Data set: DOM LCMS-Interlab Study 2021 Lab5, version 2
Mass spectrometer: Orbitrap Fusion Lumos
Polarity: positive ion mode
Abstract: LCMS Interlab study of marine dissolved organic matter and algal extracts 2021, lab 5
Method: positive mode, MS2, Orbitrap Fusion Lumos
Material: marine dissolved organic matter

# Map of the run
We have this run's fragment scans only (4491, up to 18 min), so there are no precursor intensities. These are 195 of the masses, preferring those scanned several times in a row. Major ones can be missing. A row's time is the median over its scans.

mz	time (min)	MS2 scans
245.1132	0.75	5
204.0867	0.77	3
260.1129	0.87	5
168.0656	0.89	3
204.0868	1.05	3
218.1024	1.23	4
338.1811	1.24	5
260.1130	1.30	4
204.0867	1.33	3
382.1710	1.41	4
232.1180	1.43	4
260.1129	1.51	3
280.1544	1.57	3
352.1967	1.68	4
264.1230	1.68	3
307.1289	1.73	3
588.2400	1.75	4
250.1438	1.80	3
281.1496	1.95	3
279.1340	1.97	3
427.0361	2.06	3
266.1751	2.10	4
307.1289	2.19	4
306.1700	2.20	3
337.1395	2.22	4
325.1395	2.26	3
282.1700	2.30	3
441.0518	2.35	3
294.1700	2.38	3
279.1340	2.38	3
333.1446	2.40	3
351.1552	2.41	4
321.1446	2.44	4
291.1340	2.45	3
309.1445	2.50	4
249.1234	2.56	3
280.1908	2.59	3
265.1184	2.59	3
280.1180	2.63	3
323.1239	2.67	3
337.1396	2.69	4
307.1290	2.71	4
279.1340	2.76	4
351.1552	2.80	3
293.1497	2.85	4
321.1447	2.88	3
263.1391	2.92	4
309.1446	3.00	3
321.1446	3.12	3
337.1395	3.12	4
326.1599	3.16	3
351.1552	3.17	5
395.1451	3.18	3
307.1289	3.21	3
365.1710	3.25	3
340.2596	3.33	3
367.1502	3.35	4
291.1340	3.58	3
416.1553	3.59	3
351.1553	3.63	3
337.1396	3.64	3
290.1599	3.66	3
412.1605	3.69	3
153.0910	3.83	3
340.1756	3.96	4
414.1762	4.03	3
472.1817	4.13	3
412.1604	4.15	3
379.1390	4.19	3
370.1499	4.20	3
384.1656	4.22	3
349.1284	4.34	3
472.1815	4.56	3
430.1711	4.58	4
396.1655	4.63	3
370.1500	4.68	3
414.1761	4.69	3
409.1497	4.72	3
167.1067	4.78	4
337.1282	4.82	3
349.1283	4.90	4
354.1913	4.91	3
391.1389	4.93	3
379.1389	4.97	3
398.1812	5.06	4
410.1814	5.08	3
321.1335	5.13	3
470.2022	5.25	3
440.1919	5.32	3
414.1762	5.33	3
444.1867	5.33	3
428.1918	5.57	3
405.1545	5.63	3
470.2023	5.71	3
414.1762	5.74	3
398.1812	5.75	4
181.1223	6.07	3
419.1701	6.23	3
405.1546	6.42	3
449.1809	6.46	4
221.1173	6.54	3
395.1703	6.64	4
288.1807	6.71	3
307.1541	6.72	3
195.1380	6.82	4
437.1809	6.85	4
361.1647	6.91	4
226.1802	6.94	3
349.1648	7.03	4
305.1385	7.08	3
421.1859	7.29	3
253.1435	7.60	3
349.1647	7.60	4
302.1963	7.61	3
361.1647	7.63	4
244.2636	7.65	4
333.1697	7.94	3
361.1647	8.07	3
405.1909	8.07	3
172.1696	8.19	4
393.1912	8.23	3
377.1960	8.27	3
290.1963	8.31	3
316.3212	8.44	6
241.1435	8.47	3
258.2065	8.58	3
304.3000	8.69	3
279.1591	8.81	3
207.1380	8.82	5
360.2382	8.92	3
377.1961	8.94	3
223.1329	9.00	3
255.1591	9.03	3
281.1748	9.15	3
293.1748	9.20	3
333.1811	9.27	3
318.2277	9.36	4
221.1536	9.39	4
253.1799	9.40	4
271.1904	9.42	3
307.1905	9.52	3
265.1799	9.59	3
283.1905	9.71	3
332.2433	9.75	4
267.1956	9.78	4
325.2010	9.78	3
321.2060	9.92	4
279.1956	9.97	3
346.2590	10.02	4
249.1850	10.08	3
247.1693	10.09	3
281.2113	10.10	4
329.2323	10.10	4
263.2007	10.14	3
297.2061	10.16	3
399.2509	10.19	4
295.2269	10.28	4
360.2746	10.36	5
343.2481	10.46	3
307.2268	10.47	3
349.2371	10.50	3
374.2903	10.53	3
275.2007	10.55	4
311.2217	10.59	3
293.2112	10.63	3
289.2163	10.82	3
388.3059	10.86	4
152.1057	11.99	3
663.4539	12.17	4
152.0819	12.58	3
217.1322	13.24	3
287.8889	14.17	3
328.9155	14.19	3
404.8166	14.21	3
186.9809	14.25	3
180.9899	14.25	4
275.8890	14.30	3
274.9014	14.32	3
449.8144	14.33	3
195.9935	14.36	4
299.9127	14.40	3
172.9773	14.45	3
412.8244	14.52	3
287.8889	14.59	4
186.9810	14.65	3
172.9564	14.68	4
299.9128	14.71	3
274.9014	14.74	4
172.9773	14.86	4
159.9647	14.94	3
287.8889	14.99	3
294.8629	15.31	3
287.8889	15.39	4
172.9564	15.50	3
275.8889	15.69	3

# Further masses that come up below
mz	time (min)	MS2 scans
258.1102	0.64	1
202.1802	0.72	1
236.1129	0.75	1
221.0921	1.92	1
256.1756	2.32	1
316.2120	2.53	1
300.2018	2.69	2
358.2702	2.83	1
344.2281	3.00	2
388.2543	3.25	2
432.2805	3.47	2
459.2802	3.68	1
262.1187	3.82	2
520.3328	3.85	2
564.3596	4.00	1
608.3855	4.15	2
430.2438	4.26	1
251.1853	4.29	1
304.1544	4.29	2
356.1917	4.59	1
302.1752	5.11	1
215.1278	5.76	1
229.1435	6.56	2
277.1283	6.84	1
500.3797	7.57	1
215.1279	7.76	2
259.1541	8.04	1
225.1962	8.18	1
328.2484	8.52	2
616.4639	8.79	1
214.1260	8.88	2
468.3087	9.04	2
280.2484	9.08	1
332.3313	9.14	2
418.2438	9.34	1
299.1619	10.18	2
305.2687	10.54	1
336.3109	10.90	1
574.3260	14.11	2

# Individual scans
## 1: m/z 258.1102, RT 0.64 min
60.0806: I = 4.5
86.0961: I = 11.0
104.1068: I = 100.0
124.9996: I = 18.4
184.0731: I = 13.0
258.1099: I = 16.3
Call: [M]+ of Glycero-3-phosphocholine (C8H21NO6P); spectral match. C[N+](C)(C)CCOP(=O)(O)OCC(O)CO. Belongs to Glycerophospholipids.
Peak formulas, by exact mass:
m/z 60.0806 C3H10N+
m/z 86.0961 C5H12N+
m/z 104.1068 C5H14NO+
m/z 124.9996 C2H6O4P+
m/z 184.0731 C5H15NO4P+
m/z 258.1099 C8H21NO6P+ precursor

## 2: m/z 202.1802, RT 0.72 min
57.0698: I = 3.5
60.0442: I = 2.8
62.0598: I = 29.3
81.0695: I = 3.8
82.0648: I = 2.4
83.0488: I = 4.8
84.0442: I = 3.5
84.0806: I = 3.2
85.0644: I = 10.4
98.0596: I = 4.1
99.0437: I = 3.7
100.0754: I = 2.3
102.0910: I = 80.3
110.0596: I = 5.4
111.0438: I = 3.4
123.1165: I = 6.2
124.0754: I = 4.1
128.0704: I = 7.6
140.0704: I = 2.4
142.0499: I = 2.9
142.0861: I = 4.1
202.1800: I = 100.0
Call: C11H23NO2, [M+H]+: 4-Hydroxy-1-(2-hydroxyethyl)-2,2,6,6-tetramethylpiperidine or an isomer (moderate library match). C1(C)(C)CC(O)CC(C)(C)N1CCO.
Peak formulas, by exact mass:
m/z 57.0698 C4H9+
m/z 60.0442 C2H6NO+
m/z 62.0598 C2H8NO+
m/z 81.0695 C6H9+
m/z 84.0806 C5H10N+
m/z 85.0644 C5H9O+
m/z 102.0910 C5H12NO+
m/z 123.1165 C9H15+
m/z 202.1800 C11H24NO2+ precursor

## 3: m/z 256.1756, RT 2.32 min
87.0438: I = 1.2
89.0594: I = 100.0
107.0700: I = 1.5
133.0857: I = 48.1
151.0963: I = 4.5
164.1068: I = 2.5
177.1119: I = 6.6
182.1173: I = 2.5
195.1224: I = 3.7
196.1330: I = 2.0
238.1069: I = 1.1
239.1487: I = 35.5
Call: pentaethylene glycol, OCCOCCOCCOCCOCCO; C10H22O6, [M+NH4]+. No standard was run. Estimated probability 0.91. Likely class: Organooxygen compounds.
Candidates for C10H22O6 [M+NH4]+, with the chance of each:
pentaethylene glycol, OCCOCCOCCOCCOCCO: 0.91
not listed: 0.09
Peak formulas, by exact mass:
m/z 89.0594 C4H9O2+ from *CCOCCO
m/z 133.0857 C6H13O3+ from *CCOCCOCCO
m/z 151.0963 C6H15O4+ from *OCCOCCOCCO
m/z 177.1119 C8H17O4+ from *CCOCCOCCOCCO
m/z 239.1487 C10H23O6+

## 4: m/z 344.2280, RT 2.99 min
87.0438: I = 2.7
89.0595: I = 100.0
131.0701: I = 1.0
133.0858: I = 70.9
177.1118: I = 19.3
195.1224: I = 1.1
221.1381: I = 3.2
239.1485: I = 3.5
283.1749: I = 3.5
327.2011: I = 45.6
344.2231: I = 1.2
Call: heptaethylene glycol, OCCOCCOCCOCCOCCOCCOCCO; C14H30O8, [M+NH4]+. No standard was run. Estimated probability 0.96. Likely class: Organooxygen compounds.
Candidates for C14H30O8 [M+NH4]+, with the chance of each:
heptaethylene glycol, OCCOCCOCCOCCOCCOCCOCCO: 0.96
not listed: 0.04
Peak formulas, by exact mass:
m/z 89.0595 C4H9O2+ from *CCOCCO
m/z 133.0858 C6H13O3+ from *CCOCCOCCO
m/z 177.1118 C8H17O4+ from *CCOCCOCCOCCO
m/z 327.2011 C14H31O8+

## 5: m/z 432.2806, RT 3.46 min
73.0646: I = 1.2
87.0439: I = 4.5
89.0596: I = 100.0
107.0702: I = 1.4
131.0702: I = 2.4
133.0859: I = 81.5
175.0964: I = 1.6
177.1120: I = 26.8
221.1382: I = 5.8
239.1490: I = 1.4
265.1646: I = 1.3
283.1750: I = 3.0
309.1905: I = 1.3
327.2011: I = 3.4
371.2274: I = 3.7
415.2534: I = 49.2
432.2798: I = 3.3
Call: [M+NH4]+ of C18H38O10, probably Nonaethylene glycol, OCCOCCOCCOCCOCCOCCOCCOCCOCCO. Estimated probability 0.88. Likely class: Organooxygen compounds.
Candidates for C18H38O10 [M+NH4]+, with the chance of each:
Nonaethylene glycol, OCCOCCOCCOCCOCCOCCOCCOCCOCCO: 0.88
not listed: 0.12
Peak formulas, by exact mass:
m/z 87.0439 C4H7O2+
m/z 89.0596 C4H9O2+ from *CCOCCO
m/z 133.0859 C6H13O3+ from *CCOCCOCCO
m/z 177.1120 C8H17O4+ from *CCOCCOCCOCCO
m/z 221.1382 C10H21O5+ from *CCOCCOCCOCCOCCO
m/z 415.2534 C18H39O10+
m/z 432.2798 C18H42NO10+ precursor

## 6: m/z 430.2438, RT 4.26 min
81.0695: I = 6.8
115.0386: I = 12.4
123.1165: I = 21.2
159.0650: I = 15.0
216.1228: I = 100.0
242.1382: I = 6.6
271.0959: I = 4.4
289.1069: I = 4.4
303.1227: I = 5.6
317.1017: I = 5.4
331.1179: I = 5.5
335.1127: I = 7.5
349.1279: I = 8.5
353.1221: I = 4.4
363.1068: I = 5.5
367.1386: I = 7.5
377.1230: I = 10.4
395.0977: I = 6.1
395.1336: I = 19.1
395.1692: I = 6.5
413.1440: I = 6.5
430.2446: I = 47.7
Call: [M+H]+ of C21H35NO8; a weak lead is COC(=O)CCC(=O)OCCN1C(C)(C)CC(OC(=O)CCC(=O)OC)CC1(C)C or something close to it. Estimated probability 0.52. Likely class: Carboxylic acids and derivatives.
Candidates for C21H35NO8 [M+H]+, with the chance of each:
COC(=O)CCC(=O)OCCN1C(C)(C)CC(OC(=O)CCC(=O)OC)CC1(C)C: 0.27
CC1(C)CC(OC(=O)CCCC(=O)O)CC(C)(C)N1CCOC(=O)CCCC(=O)O (in silico): 0.03
not listed: 0.70
Peak formulas, by exact mass:
m/z 81.0695 C6H9+
m/z 115.0386 C5H7O3+
m/z 123.1165 C9H15+
m/z 159.0650 C7H11O4+
m/z 216.1228 C10H18NO4+
m/z 242.1382 C12H20NO4+
m/z 430.2446 C21H36NO8+ precursor

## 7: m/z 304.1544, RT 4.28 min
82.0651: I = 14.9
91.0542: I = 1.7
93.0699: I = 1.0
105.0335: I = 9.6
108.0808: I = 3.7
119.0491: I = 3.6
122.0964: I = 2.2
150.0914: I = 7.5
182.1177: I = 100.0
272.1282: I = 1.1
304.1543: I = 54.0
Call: Level 2: Cocaine | C17H21NO4 | [M+H]+ | COC(=O)C1C(OC(=O)c2ccccc2)CC2CCC1N2C. Belongs to Benzene and substituted derivatives.
Peak formulas, by exact mass:
m/z 82.0651 C5H8N+
m/z 91.0542 C7H7+
m/z 93.0699 C7H9+
m/z 105.0335 C7H5O+ benzoyl
m/z 108.0808 C7H10N+
m/z 119.0491 C8H7O+
m/z 122.0964 C8H12N+
m/z 150.0914 C9H12NO+
m/z 182.1177 C10H16NO2+ from *C1CC2CCC(C1C(=O)OC)N2C
m/z 272.1282 C16H18NO3+
m/z 304.1543 C17H22NO4+ precursor

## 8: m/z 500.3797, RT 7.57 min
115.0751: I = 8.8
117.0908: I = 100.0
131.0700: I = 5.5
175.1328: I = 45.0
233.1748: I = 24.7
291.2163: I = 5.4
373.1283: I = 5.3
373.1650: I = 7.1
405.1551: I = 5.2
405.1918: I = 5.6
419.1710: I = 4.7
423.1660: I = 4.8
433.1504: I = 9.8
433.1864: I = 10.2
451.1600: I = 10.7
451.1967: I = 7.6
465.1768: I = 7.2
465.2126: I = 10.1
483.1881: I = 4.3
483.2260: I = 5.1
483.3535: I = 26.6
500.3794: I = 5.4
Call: [M+NH4]+ of C24H50O9; a weak lead is PPG (8), CC(O)COC(C)COC(C)COC(C)COC(C)COC(C)COC(C)COC(C)CO or something close to it. This scan alone may not settle the call. Estimated probability 0.69.
Candidates for C24H50O9 [M+NH4]+, with the chance of each:
PPG (8), CC(O)COC(C)COC(C)COC(C)COC(C)COC(C)COC(C)COC(C)CO: 0.27
not listed: 0.73
Peak formulas, by exact mass:
m/z 115.0751 C6H11O2+
m/z 117.0908 C6H13O2+
m/z 131.0700 C6H11O3+
m/z 175.1328 C9H19O3+
m/z 233.1748 C12H25O4+
m/z 500.3794 C24H54NO9+ precursor

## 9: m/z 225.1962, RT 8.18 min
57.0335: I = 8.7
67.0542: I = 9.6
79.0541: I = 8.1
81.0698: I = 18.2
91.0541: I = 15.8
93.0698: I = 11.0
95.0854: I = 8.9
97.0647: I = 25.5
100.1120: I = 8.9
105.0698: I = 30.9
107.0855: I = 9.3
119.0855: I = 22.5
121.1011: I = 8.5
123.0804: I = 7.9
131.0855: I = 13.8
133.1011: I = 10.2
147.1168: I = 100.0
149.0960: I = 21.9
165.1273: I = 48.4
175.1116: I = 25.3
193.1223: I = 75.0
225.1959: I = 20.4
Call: Dicyclohexylurea, O=C(NC1CCCCC1)NC1CCCCC1; C13H24N2O, [M+H]+. No standard was run. Estimated probability 0.93. Likely class: Organic carbonic acids and derivatives. This scan alone may not settle the call.
Candidates for C13H24N2O [M+H]+, with the chance of each:
Dicyclohexylurea, O=C(NC1CCCCC1)NC1CCCCC1: 0.93
not listed: 0.07
Peak formulas, by exact mass:
m/z 57.0335 C3H5O+
m/z 67.0542 C5H7+
m/z 79.0541 C6H7+
m/z 81.0698 C6H9+
m/z 91.0541 C7H7+
m/z 93.0698 C7H9+
m/z 95.0854 C7H11+
m/z 97.0647 C6H9O+
m/z 100.1120 C6H14N+ from *NC1CCCCC1
m/z 105.0698 C8H9+
m/z 107.0855 C8H11+
m/z 119.0855 C9H11+
m/z 121.1011 C9H13+
m/z 123.0804 C8H11O+
m/z 133.1011 C10H13+
m/z 147.1168 C11H15+
m/z 165.1273 C11H17O+
m/z 225.1959 C13H25N2O+ precursor

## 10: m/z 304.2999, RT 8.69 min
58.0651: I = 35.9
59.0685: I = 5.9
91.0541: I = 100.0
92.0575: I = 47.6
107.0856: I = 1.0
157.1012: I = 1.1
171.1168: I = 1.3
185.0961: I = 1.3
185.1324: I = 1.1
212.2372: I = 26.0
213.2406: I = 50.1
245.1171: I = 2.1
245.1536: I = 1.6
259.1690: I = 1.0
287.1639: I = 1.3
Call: Benzododecinium, CCCCCCCCCCCC[N+](C)(C)Cc1ccccc1 or a close isomer (C21H38N, [M]+). Estimated probability 0.99. Likely class: Benzene and substituted derivatives.
Peak formulas, by exact mass:
m/z 58.0651 C3H8N+
m/z 91.0541 C7H7+
m/z 212.2372 C14H30N+

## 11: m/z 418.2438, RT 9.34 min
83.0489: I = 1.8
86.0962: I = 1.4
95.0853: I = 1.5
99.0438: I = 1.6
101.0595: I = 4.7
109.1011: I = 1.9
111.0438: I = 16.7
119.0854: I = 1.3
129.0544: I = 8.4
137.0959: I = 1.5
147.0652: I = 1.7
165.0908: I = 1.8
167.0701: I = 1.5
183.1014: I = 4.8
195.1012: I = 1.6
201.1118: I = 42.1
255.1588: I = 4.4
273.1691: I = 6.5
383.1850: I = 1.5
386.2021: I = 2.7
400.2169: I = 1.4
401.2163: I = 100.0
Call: Tentatively (AA-BD)2 cylic, O=C1CCCCC(=O)OCCCCOC(=O)CCCCC(=O)OCCCCO1 (C20H32O8, [M+NH4]+). Estimated probability 0.69. Likely class: Carboxylic acids and derivatives.
Candidates for C20H32O8 [M+NH4]+, with the chance of each:
(AA-BD)2 cylic, O=C1CCCCC(=O)OCCCCOC(=O)CCCCC(=O)OCCCCO1: 0.69
not listed: 0.31
Peak formulas, by exact mass:
m/z 101.0595 C5H9O2+
m/z 111.0438 C6H7O2+
m/z 129.0544 C6H9O3+
m/z 183.1014 C10H15O3+
m/z 201.1118 C10H17O4+
m/z 255.1588 C14H23O4+
m/z 273.1691 C14H25O5+
m/z 401.2163 C20H33O8+

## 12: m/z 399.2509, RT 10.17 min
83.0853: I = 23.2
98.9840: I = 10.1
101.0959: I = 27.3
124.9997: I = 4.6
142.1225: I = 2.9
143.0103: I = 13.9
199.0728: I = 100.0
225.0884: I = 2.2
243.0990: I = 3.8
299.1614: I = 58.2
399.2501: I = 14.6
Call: Tri(butoxyethyl)phosphate, C18H39O7P, [M+H]+, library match (level 2). SMILES CCCCOCCOP(=O)(OCCOCCCC)OCCOCCCC. Belongs to Organic acids and derivatives > Organic phosphoric acids and derivatives.
Peak formulas, by exact mass:
m/z 83.0853 C6H11+
m/z 98.9840 H4O4P+
m/z 101.0959 C6H13O+ from *CCOCCCC
m/z 124.9997 C2H6O4P+
m/z 143.0103 C2H8O5P+
m/z 199.0728 C6H16O5P+
m/z 225.0884 C8H18O5P+
m/z 243.0990 C8H20O6P+
m/z 299.1614 C12H28O6P+ from *OP(=O)(OCCOCCCC)OCCOCCCC
m/z 399.2501 C18H40O7P+ precursor

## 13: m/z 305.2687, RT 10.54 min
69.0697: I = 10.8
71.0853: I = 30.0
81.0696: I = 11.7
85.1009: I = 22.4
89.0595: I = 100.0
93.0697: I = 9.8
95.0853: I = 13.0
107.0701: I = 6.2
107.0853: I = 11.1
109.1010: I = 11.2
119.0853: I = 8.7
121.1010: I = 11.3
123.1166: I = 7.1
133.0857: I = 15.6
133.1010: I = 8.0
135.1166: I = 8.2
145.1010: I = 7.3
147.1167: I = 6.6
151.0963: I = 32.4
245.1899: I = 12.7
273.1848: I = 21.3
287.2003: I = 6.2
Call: [M+H]+ of C17H36O4; a weak lead is 2-[2-(2-undecoxyethoxy)ethoxy]ethanol, CCCCCCCCCCCOCCOCCOCCO or something close to it. Estimated probability 0.58. Likely class: Organooxygen compounds.
Peak formulas, by exact mass:
m/z 69.0697 C5H9+
m/z 71.0853 C5H11+
m/z 81.0696 C6H9+
m/z 85.1009 C6H13+
m/z 93.0697 C7H9+
m/z 95.0853 C7H11+
m/z 107.0701 C4H11O3+
m/z 107.0853 C8H11+
m/z 109.1010 C8H13+
m/z 119.0853 C9H11+
m/z 121.1010 C9H13+
m/z 123.1166 C9H15+
m/z 133.1010 C10H13+
m/z 135.1166 C10H15+
m/z 147.1167 C11H15+
m/z 151.0963 C6H15O4+

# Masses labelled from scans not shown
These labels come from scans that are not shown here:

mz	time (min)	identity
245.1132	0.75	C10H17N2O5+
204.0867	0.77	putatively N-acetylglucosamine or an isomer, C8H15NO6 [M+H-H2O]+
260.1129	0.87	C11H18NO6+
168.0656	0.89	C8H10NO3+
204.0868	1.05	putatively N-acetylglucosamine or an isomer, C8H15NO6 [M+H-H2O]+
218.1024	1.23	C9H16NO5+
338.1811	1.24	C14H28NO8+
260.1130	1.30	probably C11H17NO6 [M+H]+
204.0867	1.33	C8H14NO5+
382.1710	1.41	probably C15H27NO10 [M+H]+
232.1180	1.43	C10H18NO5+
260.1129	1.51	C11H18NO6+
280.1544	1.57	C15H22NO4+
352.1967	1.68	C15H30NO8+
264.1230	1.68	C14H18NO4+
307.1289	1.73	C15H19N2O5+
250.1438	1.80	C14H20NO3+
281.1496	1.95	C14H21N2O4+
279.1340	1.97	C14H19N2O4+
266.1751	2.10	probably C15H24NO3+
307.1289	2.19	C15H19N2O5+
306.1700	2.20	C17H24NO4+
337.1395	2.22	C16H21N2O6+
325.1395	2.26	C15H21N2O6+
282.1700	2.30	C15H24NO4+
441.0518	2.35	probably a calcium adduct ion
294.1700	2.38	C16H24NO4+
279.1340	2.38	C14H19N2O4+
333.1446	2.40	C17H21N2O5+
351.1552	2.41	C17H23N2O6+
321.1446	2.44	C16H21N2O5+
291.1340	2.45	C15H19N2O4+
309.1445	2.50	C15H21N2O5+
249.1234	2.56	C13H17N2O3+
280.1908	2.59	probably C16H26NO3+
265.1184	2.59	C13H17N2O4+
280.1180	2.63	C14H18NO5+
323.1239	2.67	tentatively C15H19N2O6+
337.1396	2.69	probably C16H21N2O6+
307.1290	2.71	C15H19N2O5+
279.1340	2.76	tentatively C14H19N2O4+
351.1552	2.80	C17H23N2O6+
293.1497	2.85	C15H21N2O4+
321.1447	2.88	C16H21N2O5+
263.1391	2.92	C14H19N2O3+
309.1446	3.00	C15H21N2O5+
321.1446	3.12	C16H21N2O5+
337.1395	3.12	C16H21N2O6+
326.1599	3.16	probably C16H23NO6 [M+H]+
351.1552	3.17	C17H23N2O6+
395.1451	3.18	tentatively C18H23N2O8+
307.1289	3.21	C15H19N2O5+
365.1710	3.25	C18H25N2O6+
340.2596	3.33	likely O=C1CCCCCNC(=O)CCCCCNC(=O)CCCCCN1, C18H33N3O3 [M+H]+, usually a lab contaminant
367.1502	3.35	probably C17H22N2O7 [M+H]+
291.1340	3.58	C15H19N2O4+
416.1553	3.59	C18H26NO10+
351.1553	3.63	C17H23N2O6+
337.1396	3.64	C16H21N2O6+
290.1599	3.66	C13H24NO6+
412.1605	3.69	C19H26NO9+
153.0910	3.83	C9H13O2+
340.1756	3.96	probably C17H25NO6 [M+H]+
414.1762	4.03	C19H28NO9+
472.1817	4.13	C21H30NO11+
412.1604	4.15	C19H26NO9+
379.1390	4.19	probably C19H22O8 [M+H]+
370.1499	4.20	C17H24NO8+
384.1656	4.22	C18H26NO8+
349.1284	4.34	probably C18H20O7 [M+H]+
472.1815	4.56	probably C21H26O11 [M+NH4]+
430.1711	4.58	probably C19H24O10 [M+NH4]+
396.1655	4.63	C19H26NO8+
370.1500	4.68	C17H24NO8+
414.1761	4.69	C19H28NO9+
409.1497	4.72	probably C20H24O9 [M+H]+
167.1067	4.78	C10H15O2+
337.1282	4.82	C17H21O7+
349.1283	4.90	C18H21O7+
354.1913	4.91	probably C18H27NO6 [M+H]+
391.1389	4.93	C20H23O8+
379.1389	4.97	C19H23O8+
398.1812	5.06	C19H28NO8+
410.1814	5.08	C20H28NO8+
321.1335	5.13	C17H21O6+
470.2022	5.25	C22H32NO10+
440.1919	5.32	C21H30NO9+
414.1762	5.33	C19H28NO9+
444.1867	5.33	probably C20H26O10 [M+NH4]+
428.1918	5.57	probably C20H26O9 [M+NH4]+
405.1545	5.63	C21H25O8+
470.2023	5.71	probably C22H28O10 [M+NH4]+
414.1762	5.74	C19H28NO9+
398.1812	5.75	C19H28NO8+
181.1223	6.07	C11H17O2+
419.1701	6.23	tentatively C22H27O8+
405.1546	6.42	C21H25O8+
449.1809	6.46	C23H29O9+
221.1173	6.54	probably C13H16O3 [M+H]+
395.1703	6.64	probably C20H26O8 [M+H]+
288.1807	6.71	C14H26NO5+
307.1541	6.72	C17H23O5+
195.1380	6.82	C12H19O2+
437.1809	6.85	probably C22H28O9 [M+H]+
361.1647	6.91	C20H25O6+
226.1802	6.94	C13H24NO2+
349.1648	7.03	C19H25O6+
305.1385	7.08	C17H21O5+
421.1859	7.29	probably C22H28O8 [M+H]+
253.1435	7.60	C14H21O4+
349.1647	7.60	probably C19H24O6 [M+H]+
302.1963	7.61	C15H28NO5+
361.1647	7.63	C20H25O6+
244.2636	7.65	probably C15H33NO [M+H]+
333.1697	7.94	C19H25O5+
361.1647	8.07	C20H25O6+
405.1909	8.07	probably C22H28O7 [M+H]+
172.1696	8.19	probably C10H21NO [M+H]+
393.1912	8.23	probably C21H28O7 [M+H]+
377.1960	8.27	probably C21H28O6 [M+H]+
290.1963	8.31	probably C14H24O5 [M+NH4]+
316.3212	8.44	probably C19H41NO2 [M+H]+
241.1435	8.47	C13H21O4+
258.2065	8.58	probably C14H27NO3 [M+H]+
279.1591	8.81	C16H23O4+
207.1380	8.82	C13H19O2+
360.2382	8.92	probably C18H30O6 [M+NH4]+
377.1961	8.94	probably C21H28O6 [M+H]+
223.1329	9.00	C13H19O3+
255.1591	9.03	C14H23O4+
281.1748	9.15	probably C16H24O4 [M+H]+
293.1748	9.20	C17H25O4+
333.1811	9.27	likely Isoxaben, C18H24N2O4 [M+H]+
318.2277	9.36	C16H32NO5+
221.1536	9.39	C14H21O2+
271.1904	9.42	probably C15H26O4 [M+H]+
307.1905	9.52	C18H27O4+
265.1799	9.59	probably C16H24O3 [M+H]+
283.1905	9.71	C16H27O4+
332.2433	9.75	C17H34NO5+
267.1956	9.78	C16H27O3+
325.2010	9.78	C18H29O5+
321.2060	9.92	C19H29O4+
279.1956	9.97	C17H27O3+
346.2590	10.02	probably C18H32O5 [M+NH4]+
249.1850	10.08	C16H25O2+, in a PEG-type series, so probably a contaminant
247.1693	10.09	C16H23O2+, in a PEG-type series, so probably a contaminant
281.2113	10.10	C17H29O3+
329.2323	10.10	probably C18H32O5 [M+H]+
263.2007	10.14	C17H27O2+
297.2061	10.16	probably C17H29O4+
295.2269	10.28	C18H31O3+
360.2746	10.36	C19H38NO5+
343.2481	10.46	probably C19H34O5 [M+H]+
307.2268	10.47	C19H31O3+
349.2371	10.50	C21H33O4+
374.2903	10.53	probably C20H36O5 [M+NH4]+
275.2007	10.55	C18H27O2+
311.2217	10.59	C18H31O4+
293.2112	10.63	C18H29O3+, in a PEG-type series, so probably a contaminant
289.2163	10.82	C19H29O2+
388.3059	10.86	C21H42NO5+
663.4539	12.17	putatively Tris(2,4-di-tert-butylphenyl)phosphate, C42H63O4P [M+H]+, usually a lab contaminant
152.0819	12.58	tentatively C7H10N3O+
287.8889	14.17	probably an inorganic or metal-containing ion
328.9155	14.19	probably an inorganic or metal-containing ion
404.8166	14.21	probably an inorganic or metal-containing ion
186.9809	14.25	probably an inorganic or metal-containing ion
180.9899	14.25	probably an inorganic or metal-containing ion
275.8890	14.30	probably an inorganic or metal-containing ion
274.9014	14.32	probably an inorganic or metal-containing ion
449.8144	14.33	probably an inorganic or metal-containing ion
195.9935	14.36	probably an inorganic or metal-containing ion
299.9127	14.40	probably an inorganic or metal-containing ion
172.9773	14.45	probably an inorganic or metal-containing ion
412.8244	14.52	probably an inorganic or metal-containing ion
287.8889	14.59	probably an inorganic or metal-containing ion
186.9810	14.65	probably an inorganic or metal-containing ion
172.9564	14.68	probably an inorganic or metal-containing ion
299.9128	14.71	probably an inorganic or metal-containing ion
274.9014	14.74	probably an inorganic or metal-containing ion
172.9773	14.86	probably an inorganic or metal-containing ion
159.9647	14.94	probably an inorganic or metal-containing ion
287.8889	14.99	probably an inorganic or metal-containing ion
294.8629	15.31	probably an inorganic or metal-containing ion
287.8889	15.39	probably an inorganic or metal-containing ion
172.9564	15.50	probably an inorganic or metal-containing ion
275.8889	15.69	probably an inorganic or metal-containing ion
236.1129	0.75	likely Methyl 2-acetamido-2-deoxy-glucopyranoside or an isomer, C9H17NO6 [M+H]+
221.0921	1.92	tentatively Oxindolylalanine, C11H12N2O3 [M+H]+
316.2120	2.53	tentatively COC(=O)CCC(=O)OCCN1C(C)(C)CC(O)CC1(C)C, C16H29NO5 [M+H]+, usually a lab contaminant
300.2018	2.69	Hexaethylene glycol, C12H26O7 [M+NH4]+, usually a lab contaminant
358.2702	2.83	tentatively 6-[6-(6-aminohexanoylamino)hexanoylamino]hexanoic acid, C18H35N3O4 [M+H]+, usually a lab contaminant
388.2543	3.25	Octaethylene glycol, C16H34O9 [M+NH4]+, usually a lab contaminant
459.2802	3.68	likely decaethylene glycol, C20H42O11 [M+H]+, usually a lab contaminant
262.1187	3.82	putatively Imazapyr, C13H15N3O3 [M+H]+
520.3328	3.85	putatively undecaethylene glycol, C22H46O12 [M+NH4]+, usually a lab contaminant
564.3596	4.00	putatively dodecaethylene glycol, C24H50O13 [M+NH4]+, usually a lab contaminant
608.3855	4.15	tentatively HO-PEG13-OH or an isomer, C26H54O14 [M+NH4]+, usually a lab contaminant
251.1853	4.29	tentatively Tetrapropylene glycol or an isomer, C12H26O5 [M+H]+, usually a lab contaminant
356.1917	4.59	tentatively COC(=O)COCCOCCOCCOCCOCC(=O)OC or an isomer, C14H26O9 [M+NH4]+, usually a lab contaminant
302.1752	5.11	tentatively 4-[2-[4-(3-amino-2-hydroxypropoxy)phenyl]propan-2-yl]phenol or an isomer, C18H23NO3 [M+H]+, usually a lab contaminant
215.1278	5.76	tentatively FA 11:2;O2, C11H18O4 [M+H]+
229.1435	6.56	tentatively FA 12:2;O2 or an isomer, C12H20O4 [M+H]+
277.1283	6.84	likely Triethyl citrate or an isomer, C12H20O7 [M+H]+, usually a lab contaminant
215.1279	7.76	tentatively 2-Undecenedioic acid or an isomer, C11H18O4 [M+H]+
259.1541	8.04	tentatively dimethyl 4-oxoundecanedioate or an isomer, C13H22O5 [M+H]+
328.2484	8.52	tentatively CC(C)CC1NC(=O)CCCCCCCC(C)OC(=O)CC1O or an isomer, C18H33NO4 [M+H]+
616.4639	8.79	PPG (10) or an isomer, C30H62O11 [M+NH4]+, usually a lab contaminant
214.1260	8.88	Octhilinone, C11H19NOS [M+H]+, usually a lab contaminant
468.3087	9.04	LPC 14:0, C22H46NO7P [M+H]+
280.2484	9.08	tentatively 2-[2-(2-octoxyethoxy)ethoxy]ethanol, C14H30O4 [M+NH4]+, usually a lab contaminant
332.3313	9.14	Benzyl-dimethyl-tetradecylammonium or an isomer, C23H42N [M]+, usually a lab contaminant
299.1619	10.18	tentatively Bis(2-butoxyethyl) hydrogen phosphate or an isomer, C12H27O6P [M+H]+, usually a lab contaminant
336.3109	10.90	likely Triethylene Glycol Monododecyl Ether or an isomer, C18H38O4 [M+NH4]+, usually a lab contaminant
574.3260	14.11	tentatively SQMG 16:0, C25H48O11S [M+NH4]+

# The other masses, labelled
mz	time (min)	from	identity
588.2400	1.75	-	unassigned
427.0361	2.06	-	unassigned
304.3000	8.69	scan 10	Benzododecinium or an isomer, C21H38N [M]+, usually a lab contaminant
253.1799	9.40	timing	probably [M+H-H2O]+ of the molecule that gives 271.1904 (C15H26O4)
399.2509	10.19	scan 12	putatively Tri(butoxyethyl)phosphate, C18H39O7P [M+H]+, usually a lab contaminant
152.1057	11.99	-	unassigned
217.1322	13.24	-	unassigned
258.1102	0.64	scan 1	putatively Glycero-3-phosphocholine, C8H21NO6P [M]+
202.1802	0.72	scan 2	tentatively 4-Hydroxy-1-(2-hydroxyethyl)-2,2,6,6-tetramethylpiperidine or an isomer, C11H23NO2 [M+H]+, usually a lab contaminant
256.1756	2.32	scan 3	pentaethylene glycol, C10H22O6 [M+NH4]+, usually a lab contaminant
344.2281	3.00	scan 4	heptaethylene glycol, C14H30O8 [M+NH4]+, usually a lab contaminant
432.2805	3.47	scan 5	likely Nonaethylene glycol, C18H38O10 [M+NH4]+, usually a lab contaminant
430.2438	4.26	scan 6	tentatively COC(=O)CCC(=O)OCCN1C(C)(C)CC(OC(=O)CCC(=O)OC)CC1(C)C or an isomer, C21H35NO8 [M+H]+, usually a lab contaminant
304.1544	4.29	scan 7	putatively Cocaine, C17H21NO4 [M+H]+
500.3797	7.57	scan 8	tentatively PPG (8) or an isomer, C24H50O9 [M+NH4]+, usually a lab contaminant
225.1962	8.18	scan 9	likely Dicyclohexylurea, C13H24N2O [M+H]+, usually a lab contaminant
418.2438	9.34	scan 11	tentatively (AA-BD)2 cylic, C20H32O8 [M+NH4]+, usually a lab contaminant
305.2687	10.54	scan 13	tentatively 2-[2-(2-undecoxyethoxy)ethoxy]ethanol or an isomer, C17H36O4 [M+H]+, usually a lab contaminant

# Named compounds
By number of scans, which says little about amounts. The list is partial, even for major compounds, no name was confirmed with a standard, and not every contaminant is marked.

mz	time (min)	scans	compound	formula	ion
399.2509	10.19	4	putatively Tri(butoxyethyl)phosphate, usually a lab contaminant	C18H39O7P	[M+H]+
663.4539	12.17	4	putatively Tris(2,4-di-tert-butylphenyl)phosphate, usually a lab contaminant	C42H63O4P	[M+H]+
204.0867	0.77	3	putatively N-acetylglucosamine or an isomer	C8H15NO6	[M+H-H2O]+
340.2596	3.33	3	likely O=C1CCCCCNC(=O)CCCCCNC(=O)CCCCCN1, usually a lab contaminant	C18H33N3O3	[M+H]+
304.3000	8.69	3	Benzododecinium or an isomer, usually a lab contaminant	C21H38N	[M]+
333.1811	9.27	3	likely Isoxaben	C18H24N2O4	[M+H]+
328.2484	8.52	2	tentatively CC(C)CC1NC(=O)CCCCCCCC(C)OC(=O)CC1O or an isomer	C18H33NO4	[M+H]+
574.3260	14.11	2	tentatively SQMG 16:0	C25H48O11S	[M+NH4]+
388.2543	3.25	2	Octaethylene glycol, usually a lab contaminant	C16H34O9	[M+NH4]+
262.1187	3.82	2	putatively Imazapyr	C13H15N3O3	[M+H]+
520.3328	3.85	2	putatively undecaethylene glycol, usually a lab contaminant	C22H46O12	[M+NH4]+
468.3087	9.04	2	LPC 14:0	C22H46NO7P	[M+H]+
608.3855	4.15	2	tentatively HO-PEG13-OH or an isomer, usually a lab contaminant	C26H54O14	[M+NH4]+
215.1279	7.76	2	tentatively 2-Undecenedioic acid or an isomer	C11H18O4	[M+H]+
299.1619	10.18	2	tentatively Bis(2-butoxyethyl) hydrogen phosphate or an isomer, usually a lab contaminant	C12H27O6P	[M+H]+
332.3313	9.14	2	Benzyl-dimethyl-tetradecylammonium or an isomer, usually a lab contaminant	C23H42N	[M]+
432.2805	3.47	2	likely Nonaethylene glycol, usually a lab contaminant	C18H38O10	[M+NH4]+
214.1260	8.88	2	Octhilinone, usually a lab contaminant	C11H19NOS	[M+H]+
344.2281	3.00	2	heptaethylene glycol, usually a lab contaminant	C14H30O8	[M+NH4]+
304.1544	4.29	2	putatively Cocaine	C17H21NO4	[M+H]+
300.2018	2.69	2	Hexaethylene glycol, usually a lab contaminant	C12H26O7	[M+NH4]+
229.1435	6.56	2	tentatively FA 12:2;O2 or an isomer	C12H20O4	[M+H]+
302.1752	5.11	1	tentatively 4-[2-[4-(3-amino-2-hydroxypropoxy)phenyl]propan-2-yl]phenol or an isomer, usually a lab contaminant	C18H23NO3	[M+H]+
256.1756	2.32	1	pentaethylene glycol, usually a lab contaminant	C10H22O6	[M+NH4]+
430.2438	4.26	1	tentatively COC(=O)CCC(=O)OCCN1C(C)(C)CC(OC(=O)CCC(=O)OC)CC1(C)C or an isomer, usually a lab contaminant	C21H35NO8	[M+H]+
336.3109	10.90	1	likely Triethylene Glycol Monododecyl Ether or an isomer, usually a lab contaminant	C18H38O4	[M+NH4]+
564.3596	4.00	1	putatively dodecaethylene glycol, usually a lab contaminant	C24H50O13	[M+NH4]+
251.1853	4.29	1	tentatively Tetrapropylene glycol or an isomer, usually a lab contaminant	C12H26O5	[M+H]+
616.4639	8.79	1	PPG (10) or an isomer, usually a lab contaminant	C30H62O11	[M+NH4]+
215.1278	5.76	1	tentatively FA 11:2;O2	C11H18O4	[M+H]+
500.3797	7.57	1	tentatively PPG (8) or an isomer, usually a lab contaminant	C24H50O9	[M+NH4]+
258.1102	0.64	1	putatively Glycero-3-phosphocholine	C8H21NO6P	[M]+
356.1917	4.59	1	tentatively COC(=O)COCCOCCOCCOCCOCC(=O)OC or an isomer, usually a lab contaminant	C14H26O9	[M+NH4]+
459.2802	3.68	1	likely decaethylene glycol, usually a lab contaminant	C20H42O11	[M+H]+
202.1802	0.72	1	tentatively 4-Hydroxy-1-(2-hydroxyethyl)-2,2,6,6-tetramethylpiperidine or an isomer, usually a lab contaminant	C11H23NO2	[M+H]+
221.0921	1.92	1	tentatively Oxindolylalanine	C11H12N2O3	[M+H]+
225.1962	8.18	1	likely Dicyclohexylurea, usually a lab contaminant	C13H24N2O	[M+H]+
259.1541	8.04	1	tentatively dimethyl 4-oxoundecanedioate or an isomer	C13H22O5	[M+H]+
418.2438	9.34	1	tentatively (AA-BD)2 cylic, usually a lab contaminant	C20H32O8	[M+NH4]+
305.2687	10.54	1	tentatively 2-[2-(2-undecoxyethoxy)ethoxy]ethanol or an isomer, usually a lab contaminant	C17H36O4	[M+H]+
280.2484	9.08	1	tentatively 2-[2-(2-octoxyethoxy)ethoxy]ethanol, usually a lab contaminant	C14H30O4	[M+NH4]+
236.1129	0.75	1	likely Methyl 2-acetamido-2-deoxy-glucopyranoside or an isomer	C9H17NO6	[M+H]+
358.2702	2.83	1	tentatively 6-[6-(6-aminohexanoylamino)hexanoylamino]hexanoic acid, usually a lab contaminant	C18H35N3O4	[M+H]+
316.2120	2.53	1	tentatively COC(=O)CCC(=O)OCCN1C(C)(C)CC(O)CC1(C)C, usually a lab contaminant	C16H29NO5	[M+H]+
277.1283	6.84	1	likely Triethyl citrate or an isomer, usually a lab contaminant	C12H20O7	[M+H]+